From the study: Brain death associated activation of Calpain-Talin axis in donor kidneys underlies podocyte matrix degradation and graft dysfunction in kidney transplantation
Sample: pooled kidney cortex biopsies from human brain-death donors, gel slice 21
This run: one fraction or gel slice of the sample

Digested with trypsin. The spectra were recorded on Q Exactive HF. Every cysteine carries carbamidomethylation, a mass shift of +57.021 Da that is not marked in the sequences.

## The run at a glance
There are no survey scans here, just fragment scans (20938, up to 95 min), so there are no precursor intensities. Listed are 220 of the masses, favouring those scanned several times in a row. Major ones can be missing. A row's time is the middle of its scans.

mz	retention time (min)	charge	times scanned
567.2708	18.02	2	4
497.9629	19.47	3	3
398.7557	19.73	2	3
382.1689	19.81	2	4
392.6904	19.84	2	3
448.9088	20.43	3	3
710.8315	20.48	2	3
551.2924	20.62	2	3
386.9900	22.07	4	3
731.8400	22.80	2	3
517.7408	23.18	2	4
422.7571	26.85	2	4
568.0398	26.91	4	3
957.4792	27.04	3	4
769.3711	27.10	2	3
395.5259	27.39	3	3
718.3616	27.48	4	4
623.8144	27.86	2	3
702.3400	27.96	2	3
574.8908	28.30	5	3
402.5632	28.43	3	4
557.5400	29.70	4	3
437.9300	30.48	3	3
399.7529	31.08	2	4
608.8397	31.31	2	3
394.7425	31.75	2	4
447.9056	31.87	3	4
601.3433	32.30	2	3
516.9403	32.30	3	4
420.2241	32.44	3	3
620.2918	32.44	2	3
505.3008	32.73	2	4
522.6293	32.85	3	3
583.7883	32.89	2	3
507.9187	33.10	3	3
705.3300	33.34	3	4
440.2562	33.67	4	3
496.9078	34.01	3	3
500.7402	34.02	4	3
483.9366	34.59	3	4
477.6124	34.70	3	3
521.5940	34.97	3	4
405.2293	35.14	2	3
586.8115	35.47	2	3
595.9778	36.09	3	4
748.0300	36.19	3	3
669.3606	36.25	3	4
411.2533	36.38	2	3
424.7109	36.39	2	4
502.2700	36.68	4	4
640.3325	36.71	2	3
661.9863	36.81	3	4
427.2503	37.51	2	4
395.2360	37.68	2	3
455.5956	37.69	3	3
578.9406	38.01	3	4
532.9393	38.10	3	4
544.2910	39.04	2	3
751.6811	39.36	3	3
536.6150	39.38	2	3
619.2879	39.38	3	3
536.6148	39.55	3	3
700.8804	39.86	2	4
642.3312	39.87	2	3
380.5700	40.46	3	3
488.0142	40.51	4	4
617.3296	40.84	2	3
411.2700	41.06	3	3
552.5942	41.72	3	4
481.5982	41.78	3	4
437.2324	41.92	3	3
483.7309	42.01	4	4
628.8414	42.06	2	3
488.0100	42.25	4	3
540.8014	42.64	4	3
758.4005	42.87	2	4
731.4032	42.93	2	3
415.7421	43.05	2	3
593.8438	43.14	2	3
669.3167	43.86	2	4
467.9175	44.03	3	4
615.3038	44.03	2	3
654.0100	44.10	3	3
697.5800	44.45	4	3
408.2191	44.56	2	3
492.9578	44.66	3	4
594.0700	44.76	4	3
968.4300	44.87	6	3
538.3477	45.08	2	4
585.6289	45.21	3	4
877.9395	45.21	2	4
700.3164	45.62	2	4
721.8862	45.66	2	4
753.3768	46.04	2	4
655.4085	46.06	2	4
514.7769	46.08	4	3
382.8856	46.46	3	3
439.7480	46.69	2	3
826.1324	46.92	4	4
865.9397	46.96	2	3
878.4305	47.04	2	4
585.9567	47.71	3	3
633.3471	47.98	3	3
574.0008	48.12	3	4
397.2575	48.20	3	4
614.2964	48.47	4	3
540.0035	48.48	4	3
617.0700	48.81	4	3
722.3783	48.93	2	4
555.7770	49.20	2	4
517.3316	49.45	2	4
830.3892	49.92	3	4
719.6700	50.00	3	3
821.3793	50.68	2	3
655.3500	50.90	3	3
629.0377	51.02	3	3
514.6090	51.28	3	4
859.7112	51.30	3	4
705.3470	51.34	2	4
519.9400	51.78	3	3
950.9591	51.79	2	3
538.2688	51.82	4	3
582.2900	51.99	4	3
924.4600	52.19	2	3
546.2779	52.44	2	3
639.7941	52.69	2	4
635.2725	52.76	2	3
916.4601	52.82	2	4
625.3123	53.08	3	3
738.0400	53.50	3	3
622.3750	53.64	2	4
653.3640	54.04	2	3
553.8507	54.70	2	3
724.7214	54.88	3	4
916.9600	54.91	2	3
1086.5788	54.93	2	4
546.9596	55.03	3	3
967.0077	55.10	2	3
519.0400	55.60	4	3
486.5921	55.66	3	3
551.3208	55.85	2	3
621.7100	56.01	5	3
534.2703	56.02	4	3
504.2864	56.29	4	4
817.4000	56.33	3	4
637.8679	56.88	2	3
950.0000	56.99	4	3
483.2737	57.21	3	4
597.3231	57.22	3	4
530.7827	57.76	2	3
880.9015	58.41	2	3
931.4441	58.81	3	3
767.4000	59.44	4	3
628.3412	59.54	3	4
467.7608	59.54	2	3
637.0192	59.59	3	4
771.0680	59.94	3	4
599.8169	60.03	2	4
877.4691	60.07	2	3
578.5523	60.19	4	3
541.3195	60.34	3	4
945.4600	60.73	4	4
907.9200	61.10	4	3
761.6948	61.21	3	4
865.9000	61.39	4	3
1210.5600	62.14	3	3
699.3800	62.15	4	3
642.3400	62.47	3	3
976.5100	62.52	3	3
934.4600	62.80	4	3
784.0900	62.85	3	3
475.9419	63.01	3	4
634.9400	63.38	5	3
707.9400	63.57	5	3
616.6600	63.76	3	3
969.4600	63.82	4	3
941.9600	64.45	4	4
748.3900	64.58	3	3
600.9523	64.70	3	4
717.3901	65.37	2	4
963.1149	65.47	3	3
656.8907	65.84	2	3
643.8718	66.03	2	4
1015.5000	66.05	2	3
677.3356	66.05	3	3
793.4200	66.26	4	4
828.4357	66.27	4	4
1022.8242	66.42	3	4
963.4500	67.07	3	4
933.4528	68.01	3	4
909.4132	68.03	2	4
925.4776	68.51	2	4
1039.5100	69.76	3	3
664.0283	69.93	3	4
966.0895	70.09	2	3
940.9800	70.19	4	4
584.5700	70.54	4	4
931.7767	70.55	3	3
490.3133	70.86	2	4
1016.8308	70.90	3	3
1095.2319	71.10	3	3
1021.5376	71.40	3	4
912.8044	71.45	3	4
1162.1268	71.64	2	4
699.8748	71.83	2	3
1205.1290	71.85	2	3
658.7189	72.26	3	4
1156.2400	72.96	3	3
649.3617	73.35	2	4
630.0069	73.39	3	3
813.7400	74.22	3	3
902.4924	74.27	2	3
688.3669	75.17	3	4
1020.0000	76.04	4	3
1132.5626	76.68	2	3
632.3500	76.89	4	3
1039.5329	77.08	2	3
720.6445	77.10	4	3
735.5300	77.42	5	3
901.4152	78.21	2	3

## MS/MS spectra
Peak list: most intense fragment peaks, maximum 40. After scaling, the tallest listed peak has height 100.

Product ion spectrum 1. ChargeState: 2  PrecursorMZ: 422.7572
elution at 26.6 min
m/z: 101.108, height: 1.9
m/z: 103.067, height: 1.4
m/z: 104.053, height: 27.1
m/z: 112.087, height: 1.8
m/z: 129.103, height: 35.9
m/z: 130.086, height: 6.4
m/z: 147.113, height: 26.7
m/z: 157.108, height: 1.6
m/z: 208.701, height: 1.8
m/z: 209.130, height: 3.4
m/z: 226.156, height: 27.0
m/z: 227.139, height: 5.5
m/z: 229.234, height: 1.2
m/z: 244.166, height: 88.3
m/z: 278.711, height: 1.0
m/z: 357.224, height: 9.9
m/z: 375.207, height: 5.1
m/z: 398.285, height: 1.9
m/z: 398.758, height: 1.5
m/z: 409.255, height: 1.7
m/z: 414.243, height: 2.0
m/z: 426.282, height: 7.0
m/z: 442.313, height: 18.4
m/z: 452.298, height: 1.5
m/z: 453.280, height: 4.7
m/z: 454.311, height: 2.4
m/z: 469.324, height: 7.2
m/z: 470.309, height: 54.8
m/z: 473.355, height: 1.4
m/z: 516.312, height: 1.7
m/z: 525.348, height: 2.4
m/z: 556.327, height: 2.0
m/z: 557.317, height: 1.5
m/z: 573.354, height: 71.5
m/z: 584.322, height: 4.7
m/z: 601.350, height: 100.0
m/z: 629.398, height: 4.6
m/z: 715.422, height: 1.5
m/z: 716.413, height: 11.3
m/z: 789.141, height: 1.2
Candidate peptides:
1. RVTIMPK (confident, 98%)
From: Histone H3.3 (H3-3A, P84243) (or a close relative)
Peak annotations:
601.350: b5
244.166: y2
573.354: a5
470.309: b4
129.103: y1-H2O
104.053: Imm-M
226.156: y2-H2O
147.113: y1
442.313: a4
357.224: b3
130.086: y1-NH3
227.139: y2-NH3
375.207: y3
453.280: b4-NH3
584.322: b5-NH3
414.243: parent-NH3^2
101.108: Imm-K
112.087: Imm-R-NH3
452.298: b4-H2O

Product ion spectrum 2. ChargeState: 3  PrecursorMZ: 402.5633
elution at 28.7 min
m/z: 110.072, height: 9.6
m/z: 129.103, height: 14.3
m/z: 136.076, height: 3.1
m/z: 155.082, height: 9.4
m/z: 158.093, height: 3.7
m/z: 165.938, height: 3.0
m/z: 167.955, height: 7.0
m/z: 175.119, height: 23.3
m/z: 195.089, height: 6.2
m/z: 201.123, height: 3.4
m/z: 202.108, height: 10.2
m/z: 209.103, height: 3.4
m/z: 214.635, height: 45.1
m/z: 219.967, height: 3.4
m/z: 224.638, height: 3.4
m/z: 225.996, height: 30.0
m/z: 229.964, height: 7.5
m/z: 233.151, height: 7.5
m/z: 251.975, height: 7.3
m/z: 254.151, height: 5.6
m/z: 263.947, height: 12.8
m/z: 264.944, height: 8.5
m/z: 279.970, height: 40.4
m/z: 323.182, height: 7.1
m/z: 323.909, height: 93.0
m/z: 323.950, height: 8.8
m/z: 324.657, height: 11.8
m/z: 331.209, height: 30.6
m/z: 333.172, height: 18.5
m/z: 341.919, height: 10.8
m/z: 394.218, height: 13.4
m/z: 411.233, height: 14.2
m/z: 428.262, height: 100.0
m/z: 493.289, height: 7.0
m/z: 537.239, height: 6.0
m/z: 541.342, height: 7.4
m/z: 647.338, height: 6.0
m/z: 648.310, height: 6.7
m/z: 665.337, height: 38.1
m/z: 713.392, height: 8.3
Candidate peptides:
1. KGHAVGDIPGVR (confident, 99%)
From: Small ribosomal subunit protein uS12 (RPS23, P62266)
Peak annotations:
428.262: y4
214.635: y4^2
665.337: b7
331.209: y3
175.119: y1
333.172: b7^2
411.233: y4-NH3
394.218: b4
324.657: b7-NH3^2
110.072: Imm-H
155.082: PG internal
713.392: y7
541.342: y5
323.182: b3
493.289: b5
648.310: b7-NH3
195.089: GH internal
254.151: PGV internal
158.093: y1-NH3
209.103: HA internal

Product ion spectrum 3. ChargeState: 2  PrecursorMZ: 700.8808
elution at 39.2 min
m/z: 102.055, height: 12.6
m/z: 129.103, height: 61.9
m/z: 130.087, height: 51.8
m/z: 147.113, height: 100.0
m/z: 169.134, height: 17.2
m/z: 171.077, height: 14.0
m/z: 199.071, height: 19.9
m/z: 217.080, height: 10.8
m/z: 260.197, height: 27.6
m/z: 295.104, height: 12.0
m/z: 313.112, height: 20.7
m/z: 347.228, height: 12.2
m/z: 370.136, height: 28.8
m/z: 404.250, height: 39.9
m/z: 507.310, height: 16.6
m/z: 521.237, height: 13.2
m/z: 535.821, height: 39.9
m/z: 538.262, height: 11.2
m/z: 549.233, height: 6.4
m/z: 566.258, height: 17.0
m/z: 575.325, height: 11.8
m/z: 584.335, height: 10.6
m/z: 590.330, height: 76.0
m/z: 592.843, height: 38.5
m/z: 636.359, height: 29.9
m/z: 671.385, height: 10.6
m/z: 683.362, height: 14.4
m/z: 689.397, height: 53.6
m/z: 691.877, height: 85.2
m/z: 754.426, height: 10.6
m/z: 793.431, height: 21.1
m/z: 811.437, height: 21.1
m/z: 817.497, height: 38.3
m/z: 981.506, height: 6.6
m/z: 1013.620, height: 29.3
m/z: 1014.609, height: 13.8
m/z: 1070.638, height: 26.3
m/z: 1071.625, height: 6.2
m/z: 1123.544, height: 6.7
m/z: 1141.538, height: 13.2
Candidate peptides:
1. ESNGPVKVWGSIK (confident, 99%)
From: Superoxide dismutase [Cu-Zn] (SOD1, P00441)
Peak annotations:
147.113: y1
691.877: parent-H2O^2
590.330: y5
129.103: y1-H2O
689.397: y6
130.087: y1-NH3
404.250: y4
535.821: y10^2
592.843: y11^2
817.497: y7
636.359: y12^2
1013.620: y9
370.136: b4-H2O
260.197: y2
1070.638: y10
811.437: b8
313.112: b3-H2O
199.071: b2-H2O
566.258: b6-H2O
507.310: y9^2
102.055: a1
347.228: y3
217.080: b2
671.385: y6-H2O
584.335: y11-NH3^2
1123.544: b11-H2O

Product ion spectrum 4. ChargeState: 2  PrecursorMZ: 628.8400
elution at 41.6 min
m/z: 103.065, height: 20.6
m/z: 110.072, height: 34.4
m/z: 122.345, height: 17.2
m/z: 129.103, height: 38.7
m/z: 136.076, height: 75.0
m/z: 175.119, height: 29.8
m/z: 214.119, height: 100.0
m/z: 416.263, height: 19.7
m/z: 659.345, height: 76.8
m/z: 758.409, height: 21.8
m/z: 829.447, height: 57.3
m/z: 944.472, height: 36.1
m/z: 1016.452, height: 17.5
Candidate peptides:
1. VNVDAVGGEALGR (fairly confident, 90%)
From: Hemoglobin subunit delta (HBD, P02042) (or a close relative)
Peak annotations:
214.119: b2
659.345: y7
829.447: y9
944.472: y10
175.119: y1
758.409: y8
416.263: y4

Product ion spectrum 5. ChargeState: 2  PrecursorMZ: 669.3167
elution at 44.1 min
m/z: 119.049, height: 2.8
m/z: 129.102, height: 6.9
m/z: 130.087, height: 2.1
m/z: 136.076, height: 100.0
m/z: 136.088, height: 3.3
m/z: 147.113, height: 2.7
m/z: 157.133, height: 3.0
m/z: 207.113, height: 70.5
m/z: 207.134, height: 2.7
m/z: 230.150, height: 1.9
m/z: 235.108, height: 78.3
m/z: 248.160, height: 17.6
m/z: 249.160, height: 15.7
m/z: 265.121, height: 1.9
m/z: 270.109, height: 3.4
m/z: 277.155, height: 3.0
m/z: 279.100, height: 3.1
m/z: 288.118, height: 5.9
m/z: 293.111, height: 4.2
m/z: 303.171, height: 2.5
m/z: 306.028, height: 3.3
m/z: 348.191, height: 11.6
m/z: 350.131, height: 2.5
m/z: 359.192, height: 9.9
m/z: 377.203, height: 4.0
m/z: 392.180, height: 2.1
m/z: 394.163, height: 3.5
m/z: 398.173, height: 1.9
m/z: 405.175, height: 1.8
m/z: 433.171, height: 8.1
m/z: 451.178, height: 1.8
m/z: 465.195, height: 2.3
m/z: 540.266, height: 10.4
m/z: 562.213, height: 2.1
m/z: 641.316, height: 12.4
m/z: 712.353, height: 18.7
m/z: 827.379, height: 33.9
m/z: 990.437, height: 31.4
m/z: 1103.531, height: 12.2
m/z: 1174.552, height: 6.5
Candidate peptides:
1. YALYDATYETK (confident, 99%)
From: Cofilin-1 (CFL1, P23528) (or a close relative)
Peak annotations:
136.076: Imm-Y
235.108: b2
207.113: a2
827.379: y7
990.437: y8
712.353: y6
248.160: y2
249.160: LY-CO internal
641.316: y5
1103.531: y9
348.191: b3
540.266: y4
359.192: y3-H2O
129.102: y1-H2O
1174.552: y10
288.118: DAT internal
293.111: YE internal
377.203: y3
394.163: TYE internal
270.109: DAT-H2O internal
279.100: YD internal
277.155: LY internal
147.113: y1
465.195: ATYE internal
130.087: y1-NH3
392.180: LYD internal
230.150: y2-H2O

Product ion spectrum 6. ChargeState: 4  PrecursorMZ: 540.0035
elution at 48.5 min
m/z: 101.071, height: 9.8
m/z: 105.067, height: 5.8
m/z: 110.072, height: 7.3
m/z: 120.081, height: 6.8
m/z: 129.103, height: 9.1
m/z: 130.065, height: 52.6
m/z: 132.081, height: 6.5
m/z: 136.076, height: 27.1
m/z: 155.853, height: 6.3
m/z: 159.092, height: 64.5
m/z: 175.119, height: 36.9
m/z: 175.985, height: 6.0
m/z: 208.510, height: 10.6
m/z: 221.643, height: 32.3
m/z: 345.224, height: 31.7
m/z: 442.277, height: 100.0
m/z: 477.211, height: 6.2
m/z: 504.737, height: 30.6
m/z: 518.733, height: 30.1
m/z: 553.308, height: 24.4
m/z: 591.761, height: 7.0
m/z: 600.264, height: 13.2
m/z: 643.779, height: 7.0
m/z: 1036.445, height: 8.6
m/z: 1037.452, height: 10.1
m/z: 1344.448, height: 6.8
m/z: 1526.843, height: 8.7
Candidate peptides:
1. SQHERDPWYSWDQPGLR (fairly confident, 90%)
From: NADH dehydrogenase [ubiquinone] 1 beta subcomplex subunit 8, mitochondrial (NDUFB8, O95169)
Peak annotations:
442.277: y4
159.092: Imm-W
175.119: y1
221.643: y4^2
345.224: y3
518.733: b8^2
136.076: Imm-Y
553.308: y5-NH3
600.264: b9^2
101.071: Imm-Q
110.072: Imm-H
643.779: b10^2

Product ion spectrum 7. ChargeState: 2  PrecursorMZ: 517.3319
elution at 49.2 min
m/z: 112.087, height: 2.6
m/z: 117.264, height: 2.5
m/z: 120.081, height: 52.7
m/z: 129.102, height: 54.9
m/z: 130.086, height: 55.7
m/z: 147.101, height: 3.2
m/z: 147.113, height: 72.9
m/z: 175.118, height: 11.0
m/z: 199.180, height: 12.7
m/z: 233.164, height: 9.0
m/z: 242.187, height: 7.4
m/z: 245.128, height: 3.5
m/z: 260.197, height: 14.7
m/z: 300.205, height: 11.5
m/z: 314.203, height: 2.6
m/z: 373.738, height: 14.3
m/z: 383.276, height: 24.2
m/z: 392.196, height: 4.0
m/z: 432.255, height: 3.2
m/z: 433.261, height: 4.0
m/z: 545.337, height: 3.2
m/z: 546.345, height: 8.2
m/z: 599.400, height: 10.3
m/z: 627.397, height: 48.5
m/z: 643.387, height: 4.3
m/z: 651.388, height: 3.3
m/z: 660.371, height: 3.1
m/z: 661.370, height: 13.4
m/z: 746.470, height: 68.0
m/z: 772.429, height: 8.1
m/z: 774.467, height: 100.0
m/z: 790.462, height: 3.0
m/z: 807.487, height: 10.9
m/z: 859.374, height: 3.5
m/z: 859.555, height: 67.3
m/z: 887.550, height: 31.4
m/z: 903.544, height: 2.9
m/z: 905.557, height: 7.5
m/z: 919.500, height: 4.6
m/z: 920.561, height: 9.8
Candidate peptides:
1. IIRPFFLK (confident, 99%)
From: Receptor expression-enhancing protein 5 (REEP5, Q00765)
Peak annotations:
774.467: b6
147.113: y1
746.470: a6
859.555: a7
130.086: y1-NH3
129.102: y1-H2O
120.081: Imm-F
627.397: b5
887.550: b7
383.276: b3
260.197: y2
199.180: a2
807.487: y6
599.400: a5
242.187: y2-H2O
392.196: PFF internal
245.128: PF internal
651.388: y5
790.462: y6-NH3
903.544: y7-NH3
314.203: b5^2
112.087: Imm-R-NH3

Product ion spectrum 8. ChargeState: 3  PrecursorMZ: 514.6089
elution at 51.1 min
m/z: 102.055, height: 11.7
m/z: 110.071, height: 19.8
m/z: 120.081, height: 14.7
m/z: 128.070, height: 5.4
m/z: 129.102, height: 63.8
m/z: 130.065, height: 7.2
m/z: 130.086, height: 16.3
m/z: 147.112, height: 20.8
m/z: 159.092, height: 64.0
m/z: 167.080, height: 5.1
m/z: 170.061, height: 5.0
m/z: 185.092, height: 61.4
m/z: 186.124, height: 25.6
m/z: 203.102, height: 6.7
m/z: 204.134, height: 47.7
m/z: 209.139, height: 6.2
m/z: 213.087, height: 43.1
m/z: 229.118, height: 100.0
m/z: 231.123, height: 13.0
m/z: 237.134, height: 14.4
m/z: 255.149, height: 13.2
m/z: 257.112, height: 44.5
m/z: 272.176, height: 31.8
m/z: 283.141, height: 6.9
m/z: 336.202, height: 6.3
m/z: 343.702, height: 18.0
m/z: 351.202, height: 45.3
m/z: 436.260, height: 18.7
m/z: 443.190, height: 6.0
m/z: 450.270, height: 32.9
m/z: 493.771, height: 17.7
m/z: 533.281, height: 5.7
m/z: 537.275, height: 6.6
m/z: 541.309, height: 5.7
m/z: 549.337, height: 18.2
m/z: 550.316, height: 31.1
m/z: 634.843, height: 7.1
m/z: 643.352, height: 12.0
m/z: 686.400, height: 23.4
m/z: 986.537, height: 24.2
Candidate peptides:
1. [+26.0157]-TEWLDGKHVVFGK (leaning, 80%)
From: Peptidyl-prolyl cis-trans isomerase A (PPIA, P62937), if the peptide is right
Peak annotations:
229.118: a2
159.092: Imm-W
129.102: y1-H2O
204.134: y2
351.202: y3
257.112: b2
450.270: y4
550.316: y10^2
186.124: y2-H2O
986.537: y9
686.400: y6
147.112: y1
110.071: Imm-H
436.260: y8^2
549.337: y5
343.702: y6^2
493.771: y9^2
130.086: y1-NH3
120.081: Imm-F
237.134: HV internal
643.352: y11^2
102.055: Imm-E
634.843: y11-NH3^2
336.202: HVV internal
209.139: HV-CO internal
443.190: b3
541.309: y10-H2O^2
128.070: b1

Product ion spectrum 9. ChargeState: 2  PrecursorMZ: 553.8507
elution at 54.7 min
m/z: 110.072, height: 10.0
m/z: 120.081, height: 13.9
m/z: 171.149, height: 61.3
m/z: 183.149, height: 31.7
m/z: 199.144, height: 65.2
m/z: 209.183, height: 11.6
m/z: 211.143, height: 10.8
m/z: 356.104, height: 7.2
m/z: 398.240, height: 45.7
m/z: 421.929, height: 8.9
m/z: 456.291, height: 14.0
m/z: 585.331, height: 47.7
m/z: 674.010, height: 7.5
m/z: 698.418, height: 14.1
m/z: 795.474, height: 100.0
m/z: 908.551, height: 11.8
Candidate peptides:
1. VVLPIEAPIR (confident, 99%)
From: Cytochrome c oxidase subunit 2 (MT-CO2, P00403)
Peak annotations:
795.474: y7
199.144: b2
171.149: a2
585.331: y5
398.240: y7^2
183.149: LP-CO internal
698.418: y6
456.291: y4
908.551: y8
211.143: LP internal

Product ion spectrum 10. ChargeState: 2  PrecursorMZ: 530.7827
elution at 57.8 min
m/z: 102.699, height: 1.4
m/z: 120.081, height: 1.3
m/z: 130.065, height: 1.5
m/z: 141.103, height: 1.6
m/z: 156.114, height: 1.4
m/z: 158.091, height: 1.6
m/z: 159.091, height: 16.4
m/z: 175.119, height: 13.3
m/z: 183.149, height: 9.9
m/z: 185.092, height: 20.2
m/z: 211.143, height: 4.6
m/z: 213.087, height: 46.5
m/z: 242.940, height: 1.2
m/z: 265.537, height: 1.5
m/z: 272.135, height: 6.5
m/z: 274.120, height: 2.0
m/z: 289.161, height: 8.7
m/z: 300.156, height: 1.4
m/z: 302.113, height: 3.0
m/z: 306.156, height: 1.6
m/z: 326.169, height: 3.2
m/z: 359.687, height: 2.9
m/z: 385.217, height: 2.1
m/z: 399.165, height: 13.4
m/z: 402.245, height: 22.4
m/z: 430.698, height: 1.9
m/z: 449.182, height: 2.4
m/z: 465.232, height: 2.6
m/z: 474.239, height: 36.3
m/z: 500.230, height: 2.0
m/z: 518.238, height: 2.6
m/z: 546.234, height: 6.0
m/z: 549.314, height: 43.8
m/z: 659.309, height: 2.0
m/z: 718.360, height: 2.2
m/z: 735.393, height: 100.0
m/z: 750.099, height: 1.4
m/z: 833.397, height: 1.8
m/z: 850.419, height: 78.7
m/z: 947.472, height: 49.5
Candidate peptides:
1. IPDWFLNR (confident, 99%)
From: Small ribosomal subunit protein uS13 (RPS18, P62269)
Peak annotations:
735.393: y5
850.419: y6
947.472: y7
213.087: PD internal
549.314: y4
474.239: y7^2
402.245: y3
185.092: PD-CO internal
159.091: Imm-W
399.165: PDW internal
175.119: y1
183.149: a2
289.161: y2
272.135: y2-NH3
546.234: PDWF internal
211.143: b2
326.169: b3
302.113: DW internal
359.687: y5-NH3^2
465.232: y7-H2O^2
449.182: DWF internal
718.360: y5-NH3
385.217: y3-NH3
274.120: DW-CO internal
833.397: y6-NH3
158.091: y1-NH3
120.081: Imm-F

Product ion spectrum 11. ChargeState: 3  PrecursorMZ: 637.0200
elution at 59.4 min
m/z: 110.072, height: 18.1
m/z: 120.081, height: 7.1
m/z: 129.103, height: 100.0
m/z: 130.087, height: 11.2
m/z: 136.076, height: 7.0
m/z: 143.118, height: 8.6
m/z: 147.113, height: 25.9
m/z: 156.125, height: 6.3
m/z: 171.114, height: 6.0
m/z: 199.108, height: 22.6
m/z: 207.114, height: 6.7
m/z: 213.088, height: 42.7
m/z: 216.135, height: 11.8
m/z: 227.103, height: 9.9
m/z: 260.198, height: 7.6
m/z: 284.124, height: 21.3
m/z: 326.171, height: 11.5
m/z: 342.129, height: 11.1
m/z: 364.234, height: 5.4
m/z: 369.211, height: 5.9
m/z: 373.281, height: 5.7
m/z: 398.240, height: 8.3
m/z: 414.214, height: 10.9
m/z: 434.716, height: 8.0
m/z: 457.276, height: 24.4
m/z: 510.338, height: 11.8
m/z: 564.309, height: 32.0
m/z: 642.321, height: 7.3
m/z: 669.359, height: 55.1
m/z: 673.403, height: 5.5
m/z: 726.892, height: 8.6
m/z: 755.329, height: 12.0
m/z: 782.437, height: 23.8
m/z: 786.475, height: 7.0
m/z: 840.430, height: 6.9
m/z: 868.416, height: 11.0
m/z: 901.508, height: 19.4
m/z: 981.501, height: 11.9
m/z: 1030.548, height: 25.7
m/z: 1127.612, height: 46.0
Candidate peptides:
1. SKGLAPDLPEDLYHLIK (confident, 99%)
From: Small ribosomal subunit protein uS15 (RPS13, P62277)
Peak annotations:
129.103: y1-H2O
669.359: b7
1127.612: y9
213.088: PD internal
564.309: y9^2
147.113: y1
1030.548: y8
457.276: b5
782.437: b8
199.108: b2-NH3
284.124: APD internal
901.508: y7
110.072: Imm-H
510.338: y4
216.135: b2
326.171: b7-H2O^2
130.087: y1-NH3
342.129: PED internal
414.214: LYH internal
227.103: PE internal
726.892: y12^2
143.118: GL-CO internal
260.198: y2
786.475: y6
136.076: Imm-Y
171.114: GL internal
369.211: b4-NH3
373.281: y3
673.403: y5
364.234: HLI internal

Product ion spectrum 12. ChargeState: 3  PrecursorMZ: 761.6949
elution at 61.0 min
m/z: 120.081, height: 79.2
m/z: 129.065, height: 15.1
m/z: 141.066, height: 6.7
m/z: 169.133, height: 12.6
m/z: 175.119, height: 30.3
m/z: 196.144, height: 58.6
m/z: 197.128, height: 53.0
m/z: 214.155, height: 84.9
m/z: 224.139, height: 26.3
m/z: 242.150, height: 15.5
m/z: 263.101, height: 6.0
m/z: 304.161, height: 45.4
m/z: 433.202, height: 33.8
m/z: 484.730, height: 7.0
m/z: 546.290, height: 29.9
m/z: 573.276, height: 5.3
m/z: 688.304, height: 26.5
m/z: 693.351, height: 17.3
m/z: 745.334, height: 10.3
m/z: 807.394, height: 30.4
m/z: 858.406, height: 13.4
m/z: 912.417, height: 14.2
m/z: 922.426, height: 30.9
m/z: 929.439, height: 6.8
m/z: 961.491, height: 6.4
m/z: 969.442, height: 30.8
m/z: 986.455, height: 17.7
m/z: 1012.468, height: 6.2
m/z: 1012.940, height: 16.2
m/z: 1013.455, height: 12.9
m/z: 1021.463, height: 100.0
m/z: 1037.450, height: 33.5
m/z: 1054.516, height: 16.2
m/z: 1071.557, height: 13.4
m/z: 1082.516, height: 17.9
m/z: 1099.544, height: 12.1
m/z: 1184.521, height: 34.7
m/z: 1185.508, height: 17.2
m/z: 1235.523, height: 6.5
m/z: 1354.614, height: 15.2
Candidate peptides:
1. QLPFRGDDGIFDDNFIEER (confident, 99%)
From: Sorting nexin-3 (SNX3, O60493)
Peak annotations:
1021.463: y17^2
214.155: a2
120.081: Imm-F
304.161: y2
1184.521: y9
433.202: y3
1037.450: y8
922.426: y7
969.442: b9-NH3
807.394: y6
175.119: y1
546.290: y4
688.304: PFRGDD internal
224.139: b2-H2O
1082.516: b10-NH3
986.455: b9
693.351: y5
1012.940: y17-NH3^2
242.150: b2
1354.614: y11
912.417: b8-NH3
1071.557: a10
1099.544: b10
484.730: b9-H2O^2
929.439: b8
1012.468: y17-H2O^2
263.101: FD internal
573.276: PFRGD internal

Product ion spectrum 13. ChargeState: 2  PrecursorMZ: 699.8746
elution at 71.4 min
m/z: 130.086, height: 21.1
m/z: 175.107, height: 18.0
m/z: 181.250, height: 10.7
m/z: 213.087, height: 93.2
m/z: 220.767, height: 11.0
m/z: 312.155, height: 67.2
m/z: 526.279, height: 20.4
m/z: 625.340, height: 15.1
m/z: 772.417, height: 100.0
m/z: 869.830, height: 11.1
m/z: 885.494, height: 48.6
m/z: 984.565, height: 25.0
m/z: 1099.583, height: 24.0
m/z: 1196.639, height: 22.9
Candidate peptides:
1. TTPDVIFVFGFR (confident, 99%)
From: Small ribosomal subunit protein eS24 (RPS24, P62847)
Peak annotations:
772.417: y6
213.087: PD internal
312.155: PDV internal
885.494: y7
984.565: y8
1099.583: y9
1196.639: y10
526.279: y4
175.107: a2
625.340: y5

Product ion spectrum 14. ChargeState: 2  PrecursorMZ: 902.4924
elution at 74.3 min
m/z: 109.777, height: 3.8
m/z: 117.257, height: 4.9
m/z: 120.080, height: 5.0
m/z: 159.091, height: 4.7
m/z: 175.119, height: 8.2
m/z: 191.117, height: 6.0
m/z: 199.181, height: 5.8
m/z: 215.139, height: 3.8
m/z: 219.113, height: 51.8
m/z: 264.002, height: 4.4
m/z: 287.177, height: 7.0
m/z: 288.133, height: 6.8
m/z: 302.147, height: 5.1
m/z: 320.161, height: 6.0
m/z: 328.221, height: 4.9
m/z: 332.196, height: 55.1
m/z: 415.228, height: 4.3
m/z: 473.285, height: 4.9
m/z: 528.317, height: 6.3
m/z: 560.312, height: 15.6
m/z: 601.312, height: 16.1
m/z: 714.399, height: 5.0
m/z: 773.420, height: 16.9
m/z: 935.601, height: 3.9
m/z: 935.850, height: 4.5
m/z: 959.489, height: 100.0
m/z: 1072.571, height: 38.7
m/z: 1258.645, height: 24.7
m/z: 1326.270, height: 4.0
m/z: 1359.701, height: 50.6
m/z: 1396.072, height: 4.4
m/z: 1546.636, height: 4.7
Candidate peptides:
1. FALITWIGENVSGLQR (confident, 99%)
From: Coactosin-like protein (COTL1, Q14019)
Peak annotations:
959.489: y9
332.196: b3
219.113: b2
1359.701: y12
1072.571: y10
1258.645: y11
773.420: y7
560.312: y5
175.119: y1
288.133: TW internal
528.317: b5-H2O
191.117: a2
714.399: b6-H2O
120.080: Imm-F
473.285: y4
328.221: LIT internal
159.091: Imm-W
215.139: IT internal

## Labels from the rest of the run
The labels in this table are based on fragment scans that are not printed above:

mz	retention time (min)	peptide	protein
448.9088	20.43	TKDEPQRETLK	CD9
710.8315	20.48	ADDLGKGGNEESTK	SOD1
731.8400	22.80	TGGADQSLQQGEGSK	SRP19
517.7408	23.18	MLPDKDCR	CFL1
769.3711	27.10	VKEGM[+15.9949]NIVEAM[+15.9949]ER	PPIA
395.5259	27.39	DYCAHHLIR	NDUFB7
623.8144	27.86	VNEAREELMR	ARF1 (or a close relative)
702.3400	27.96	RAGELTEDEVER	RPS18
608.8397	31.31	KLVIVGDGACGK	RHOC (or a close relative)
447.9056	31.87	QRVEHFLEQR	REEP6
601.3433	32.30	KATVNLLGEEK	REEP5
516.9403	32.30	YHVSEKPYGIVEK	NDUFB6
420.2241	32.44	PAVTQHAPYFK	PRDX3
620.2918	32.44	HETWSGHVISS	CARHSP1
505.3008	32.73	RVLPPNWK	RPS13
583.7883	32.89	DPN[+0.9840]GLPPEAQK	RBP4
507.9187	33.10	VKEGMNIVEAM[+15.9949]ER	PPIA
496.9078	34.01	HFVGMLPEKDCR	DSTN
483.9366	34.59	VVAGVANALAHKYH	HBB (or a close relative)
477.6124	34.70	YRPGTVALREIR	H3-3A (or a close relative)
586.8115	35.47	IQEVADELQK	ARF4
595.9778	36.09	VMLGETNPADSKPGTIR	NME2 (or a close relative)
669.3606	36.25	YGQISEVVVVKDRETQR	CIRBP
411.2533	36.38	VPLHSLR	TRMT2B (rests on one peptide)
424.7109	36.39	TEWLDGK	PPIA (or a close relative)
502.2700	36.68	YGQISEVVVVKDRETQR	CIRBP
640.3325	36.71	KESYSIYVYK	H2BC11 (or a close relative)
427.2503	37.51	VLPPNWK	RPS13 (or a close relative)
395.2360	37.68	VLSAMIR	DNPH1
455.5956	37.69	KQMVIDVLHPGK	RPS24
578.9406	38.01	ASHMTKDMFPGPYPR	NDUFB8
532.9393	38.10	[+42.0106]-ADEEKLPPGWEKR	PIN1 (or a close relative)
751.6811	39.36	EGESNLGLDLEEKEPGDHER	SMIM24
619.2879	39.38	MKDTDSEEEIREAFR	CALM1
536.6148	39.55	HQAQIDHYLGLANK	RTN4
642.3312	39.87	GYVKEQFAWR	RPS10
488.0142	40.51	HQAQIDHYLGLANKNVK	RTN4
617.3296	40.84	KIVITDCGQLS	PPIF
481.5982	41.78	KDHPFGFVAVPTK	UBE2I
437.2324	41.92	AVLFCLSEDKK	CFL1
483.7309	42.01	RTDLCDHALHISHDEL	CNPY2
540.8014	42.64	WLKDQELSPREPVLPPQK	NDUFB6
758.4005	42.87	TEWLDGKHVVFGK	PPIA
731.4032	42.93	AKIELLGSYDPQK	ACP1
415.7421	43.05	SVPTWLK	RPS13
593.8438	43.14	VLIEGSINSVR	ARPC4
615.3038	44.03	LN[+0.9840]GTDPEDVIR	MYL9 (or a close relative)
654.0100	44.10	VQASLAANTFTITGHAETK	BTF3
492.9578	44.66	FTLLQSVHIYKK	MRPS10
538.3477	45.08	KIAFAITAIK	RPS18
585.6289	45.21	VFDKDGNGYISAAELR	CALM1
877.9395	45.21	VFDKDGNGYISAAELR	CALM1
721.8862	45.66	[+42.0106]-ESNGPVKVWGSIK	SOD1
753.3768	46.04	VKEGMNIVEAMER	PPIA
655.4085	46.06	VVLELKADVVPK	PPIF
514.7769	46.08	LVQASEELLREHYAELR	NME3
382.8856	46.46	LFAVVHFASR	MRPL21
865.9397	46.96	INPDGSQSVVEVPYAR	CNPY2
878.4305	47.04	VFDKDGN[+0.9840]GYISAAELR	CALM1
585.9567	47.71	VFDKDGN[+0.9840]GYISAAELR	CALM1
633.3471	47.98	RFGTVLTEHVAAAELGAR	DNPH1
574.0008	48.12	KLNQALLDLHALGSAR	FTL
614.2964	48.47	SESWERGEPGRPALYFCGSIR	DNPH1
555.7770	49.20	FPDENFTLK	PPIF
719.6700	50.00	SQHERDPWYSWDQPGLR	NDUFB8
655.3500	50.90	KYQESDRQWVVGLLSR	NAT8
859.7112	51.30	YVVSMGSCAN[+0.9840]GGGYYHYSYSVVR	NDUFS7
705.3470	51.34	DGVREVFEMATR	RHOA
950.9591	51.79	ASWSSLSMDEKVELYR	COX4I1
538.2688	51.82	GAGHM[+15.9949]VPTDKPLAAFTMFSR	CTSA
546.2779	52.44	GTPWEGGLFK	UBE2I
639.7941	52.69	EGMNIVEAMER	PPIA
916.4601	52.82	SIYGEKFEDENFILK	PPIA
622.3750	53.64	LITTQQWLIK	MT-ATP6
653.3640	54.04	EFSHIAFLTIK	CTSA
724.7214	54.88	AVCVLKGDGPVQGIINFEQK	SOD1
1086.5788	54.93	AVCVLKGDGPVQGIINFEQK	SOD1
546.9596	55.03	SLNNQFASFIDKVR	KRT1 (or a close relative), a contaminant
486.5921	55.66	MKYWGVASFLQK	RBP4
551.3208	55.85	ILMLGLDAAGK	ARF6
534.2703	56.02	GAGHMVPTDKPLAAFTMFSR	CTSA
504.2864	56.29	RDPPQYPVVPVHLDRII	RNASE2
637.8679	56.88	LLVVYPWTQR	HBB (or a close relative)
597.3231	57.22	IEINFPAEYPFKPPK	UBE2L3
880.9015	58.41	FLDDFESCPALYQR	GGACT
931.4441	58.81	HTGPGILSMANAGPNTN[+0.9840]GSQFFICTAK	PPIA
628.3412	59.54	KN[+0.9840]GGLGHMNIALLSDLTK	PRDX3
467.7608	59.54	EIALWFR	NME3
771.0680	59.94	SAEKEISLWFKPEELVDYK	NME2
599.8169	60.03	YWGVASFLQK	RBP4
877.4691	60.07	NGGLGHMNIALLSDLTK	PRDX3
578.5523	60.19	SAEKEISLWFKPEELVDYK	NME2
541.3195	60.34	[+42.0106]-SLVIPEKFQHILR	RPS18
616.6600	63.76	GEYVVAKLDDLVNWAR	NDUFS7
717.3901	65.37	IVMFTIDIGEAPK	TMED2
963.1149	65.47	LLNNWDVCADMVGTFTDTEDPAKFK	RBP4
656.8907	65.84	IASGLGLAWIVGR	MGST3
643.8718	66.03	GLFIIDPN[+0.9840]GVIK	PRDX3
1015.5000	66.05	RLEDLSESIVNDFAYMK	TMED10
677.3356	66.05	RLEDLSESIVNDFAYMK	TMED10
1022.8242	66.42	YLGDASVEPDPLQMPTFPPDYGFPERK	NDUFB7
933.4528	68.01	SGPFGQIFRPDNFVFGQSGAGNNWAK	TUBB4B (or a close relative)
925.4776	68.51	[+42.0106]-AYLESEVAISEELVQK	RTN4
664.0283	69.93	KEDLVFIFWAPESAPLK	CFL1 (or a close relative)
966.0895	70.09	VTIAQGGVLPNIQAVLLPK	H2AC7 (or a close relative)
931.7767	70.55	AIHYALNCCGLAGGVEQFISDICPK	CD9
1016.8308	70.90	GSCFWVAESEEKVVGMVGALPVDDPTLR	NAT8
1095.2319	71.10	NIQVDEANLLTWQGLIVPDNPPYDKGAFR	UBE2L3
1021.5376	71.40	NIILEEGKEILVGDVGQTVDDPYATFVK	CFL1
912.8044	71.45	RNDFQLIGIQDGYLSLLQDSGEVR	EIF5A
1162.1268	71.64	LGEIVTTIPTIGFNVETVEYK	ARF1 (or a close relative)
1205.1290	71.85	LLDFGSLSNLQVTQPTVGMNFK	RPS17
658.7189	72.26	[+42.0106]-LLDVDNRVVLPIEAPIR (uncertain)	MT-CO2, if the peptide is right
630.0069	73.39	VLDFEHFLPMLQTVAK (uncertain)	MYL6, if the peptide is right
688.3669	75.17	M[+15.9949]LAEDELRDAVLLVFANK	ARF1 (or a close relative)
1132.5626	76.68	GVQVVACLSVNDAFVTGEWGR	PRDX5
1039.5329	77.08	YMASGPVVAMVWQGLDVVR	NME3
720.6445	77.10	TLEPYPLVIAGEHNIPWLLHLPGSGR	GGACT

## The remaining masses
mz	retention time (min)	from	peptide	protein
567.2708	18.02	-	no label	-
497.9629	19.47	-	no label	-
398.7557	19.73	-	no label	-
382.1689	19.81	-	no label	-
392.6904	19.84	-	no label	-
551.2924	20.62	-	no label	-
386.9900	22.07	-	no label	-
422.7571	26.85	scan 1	RVTIMPK	H3-3A (or a close relative)
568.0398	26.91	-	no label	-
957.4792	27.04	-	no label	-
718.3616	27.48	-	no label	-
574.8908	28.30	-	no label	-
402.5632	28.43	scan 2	KGHAVGDIPGVR	RPS23
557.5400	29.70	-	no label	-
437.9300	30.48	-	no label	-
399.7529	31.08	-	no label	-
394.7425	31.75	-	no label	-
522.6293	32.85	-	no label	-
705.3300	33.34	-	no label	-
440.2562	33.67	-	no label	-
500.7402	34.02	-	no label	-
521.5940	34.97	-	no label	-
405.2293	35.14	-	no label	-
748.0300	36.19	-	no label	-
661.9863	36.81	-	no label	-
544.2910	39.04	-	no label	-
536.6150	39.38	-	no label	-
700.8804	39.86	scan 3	ESNGPVKVWGSIK	SOD1
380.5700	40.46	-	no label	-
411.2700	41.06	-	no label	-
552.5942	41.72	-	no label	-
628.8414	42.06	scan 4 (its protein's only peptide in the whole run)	VNVDAVGGEALGR	HBD (or a close relative) (rests on one peptide)
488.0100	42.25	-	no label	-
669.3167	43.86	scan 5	YALYDATYETK	CFL1 (or a close relative)
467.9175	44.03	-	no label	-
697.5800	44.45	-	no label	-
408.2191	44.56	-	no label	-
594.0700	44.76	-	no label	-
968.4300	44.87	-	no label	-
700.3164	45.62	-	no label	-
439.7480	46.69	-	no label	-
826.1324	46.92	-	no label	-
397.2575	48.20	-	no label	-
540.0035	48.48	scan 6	SQHERDPWYSWDQPGLR	NDUFB8
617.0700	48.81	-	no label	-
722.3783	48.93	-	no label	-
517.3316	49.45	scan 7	IIRPFFLK	REEP5
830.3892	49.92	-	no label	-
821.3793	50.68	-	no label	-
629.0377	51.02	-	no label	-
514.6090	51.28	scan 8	[+26.0157]-TEWLDGKHVVFGK (uncertain)	PPIA, if the peptide is right
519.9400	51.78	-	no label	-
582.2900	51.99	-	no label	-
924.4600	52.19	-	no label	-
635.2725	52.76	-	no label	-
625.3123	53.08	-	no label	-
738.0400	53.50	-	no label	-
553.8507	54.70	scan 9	VVLPIEAPIR	MT-CO2
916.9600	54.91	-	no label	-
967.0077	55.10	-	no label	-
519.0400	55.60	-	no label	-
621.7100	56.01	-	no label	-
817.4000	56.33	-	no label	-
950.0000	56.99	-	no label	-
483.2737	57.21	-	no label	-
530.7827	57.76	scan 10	IPDWFLNR	RPS18
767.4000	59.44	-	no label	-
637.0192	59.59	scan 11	SKGLAPDLPEDLYHLIK	RPS13
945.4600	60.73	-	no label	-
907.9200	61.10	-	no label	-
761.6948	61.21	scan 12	QLPFRGDDGIFDDNFIEER	SNX3
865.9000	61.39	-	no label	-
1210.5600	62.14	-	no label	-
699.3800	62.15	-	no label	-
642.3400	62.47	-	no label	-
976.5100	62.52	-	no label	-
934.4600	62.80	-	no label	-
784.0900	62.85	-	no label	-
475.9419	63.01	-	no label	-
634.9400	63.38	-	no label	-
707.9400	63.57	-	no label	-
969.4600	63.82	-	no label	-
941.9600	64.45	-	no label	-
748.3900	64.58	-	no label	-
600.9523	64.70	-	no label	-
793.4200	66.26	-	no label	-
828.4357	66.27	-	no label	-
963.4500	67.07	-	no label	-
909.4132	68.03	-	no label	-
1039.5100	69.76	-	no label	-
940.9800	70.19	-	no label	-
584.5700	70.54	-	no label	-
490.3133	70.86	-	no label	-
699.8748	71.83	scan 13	TTPDVIFVFGFR	RPS24
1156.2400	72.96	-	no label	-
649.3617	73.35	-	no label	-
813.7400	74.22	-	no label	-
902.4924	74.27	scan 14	FALITWIGENVSGLQR	COTL1
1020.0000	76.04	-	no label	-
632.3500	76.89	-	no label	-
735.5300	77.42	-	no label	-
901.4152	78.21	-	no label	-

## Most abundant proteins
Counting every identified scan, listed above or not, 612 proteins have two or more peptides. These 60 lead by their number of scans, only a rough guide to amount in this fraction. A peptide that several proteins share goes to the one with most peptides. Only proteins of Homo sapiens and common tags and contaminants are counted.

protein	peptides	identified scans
Peptidyl-prolyl cis-trans isomerase A (PPIA, P62937)	18	163
Cofilin-1 (CFL1, P23528)	26	149
Superoxide dismutase [Cu-Zn] (SOD1, P00441)	20	134
ADP-ribosylation factor 1 (ARF1, P84077)	14	92
Reticulon-4 (RTN4, Q9NQC3)	10	53
Keratin, type II cytoskeletal 1 (KRT1, P04264), a common contaminant	31	45
Histone H3.3 (H3-3A, P84243)	17	44
Calmodulin-1 (CALM1, P0DP23)	13	44
Histone H2B type 1-D (H2BC5, P58876) (or a close relative)	13	44
Small ribosomal subunit protein uS13 (RPS18, P62269)	21	42
Tubulin beta-4B chain (TUBB4B, P68371)	18	42
Destrin (DSTN, P60981)	18	41
Rho-related GTP-binding protein RhoC (RHOC, P08134)	17	41
Retinol-binding protein 4 (RBP4, P02753)	14	40
Small ribosomal subunit protein eS10 (RPS10, P46783)	17	38
5-hydroxymethyl-dUMP N-hydrolase (DNPH1, O43598)	14	38
Peptidyl-prolyl cis-trans isomerase F, mitochondrial (PPIF, P30405)	13	36
Nucleoside diphosphate kinase B (NME2, P22392)	11	36
NADH dehydrogenase [ubiquinone] iron-sulfur protein 7, mitochondrial (NDUFS7, O75251)	13	34
NPC intracellular cholesterol transporter 2 (NPC2, P61916)	16	33
Nucleoside diphosphate kinase 3 (NME3, Q13232)	15	33
Phospholipid hydroperoxide glutathione peroxidase GPX4 (GPX4, P36969)	14	33
Sorting nexin-3 (SNX3, O60493)	23	32
Small ribosomal subunit protein eS17 (RPS17, P08708)	13	32
Thioredoxin-dependent peroxide reductase, mitochondrial (PRDX3, P30048)	15	31
Myosin regulatory light chain 12A (MYL12A, P19105) (or a close relative)	5	31
Small ribosomal subunit protein uS15 (RPS13, P62277)	13	30
Cold-inducible RNA-binding protein (CIRBP, Q14011)	11	30
Histone H2A type 1-D (H2AC7, P20671) (or a close relative)	8	30
Albumin (ALB, P02769, Bos taurus), a common contaminant	19	29
Eukaryotic translation initiation factor 5A-1 (EIF5A, P63241)	16	29
Actin-related protein 2/3 complex subunit 4 (ARPC4, P59998)	15	29
NADH dehydrogenase [ubiquinone] 1 beta subcomplex subunit 6 (NDUFB6, O95139)	14	29
Keratin, type I cytoskeletal 10 (KRT10, P13645), a common contaminant	24	28
NADH dehydrogenase [ubiquinone] 1 beta subcomplex subunit 7 (NDUFB7, P17568)	12	28
Albumin (ALB, P02768)	23	25
Actin, cytoplasmic 2 (ACTG1, P63261)	15	25
Ubiquitin-conjugating enzyme E2 L3 (UBE2L3, P68036)	13	25
NADH dehydrogenase [ubiquinone] 1 alpha subcomplex subunit 8 (NDUFA8, P51970)	12	25
Large ribosomal subunit protein eL27 (RPL27, P61353)	12	25
Large ribosomal subunit protein uL11 (RPL12, P30050)	10	25
Transforming protein RhoA (RHOA, P61586)	9	25
ATP synthase F(1) complex subunit alpha, mitochondrial (ATP5F1A, P25705)	20	24
Transmembrane emp24 domain-containing protein 10 (TMED10, P49755)	14	23
Protein canopy homolog 2 (CNPY2, Q9Y2B0)	14	23
Lysosomal protective protein (CTSA, P10619)	8	23
Non-secretory ribonuclease (RNASE2, P10153)	7	23
Histone H1.4 (H1-4, P10412)	18	22
S-phase kinase-associated protein 1 (SKP1, P63208)	17	22
Receptor expression-enhancing protein 5 (REEP5, Q00765)	16	22
Low molecular weight phosphotyrosine protein phosphatase (ACP1, P24666)	12	22
Cytochrome c oxidase subunit 2 (MT-CO2, P00403)	7	22
Myosin regulatory light polypeptide 9 (MYL9, P24844)	13	21
Small ribosomal subunit protein eS24 (RPS24, P62847)	7	21
Glutathione S-transferase A1 (GSTA1, P08263)	17	20
Endothelial differentiation-related factor 1 (EDF1, O60869)	15	20
NADH dehydrogenase [ubiquinone] 1 beta subcomplex subunit 8, mitochondrial (NDUFB8, O95169)	9	20
Keratin, type I cytoskeletal 9 (KRT9, P35527), a common contaminant	14	19
MICOS complex subunit MIC26 (APOO, Q9BUR5)	13	19
Small ribosomal subunit protein uS19 (RPS15, P62841)	8	19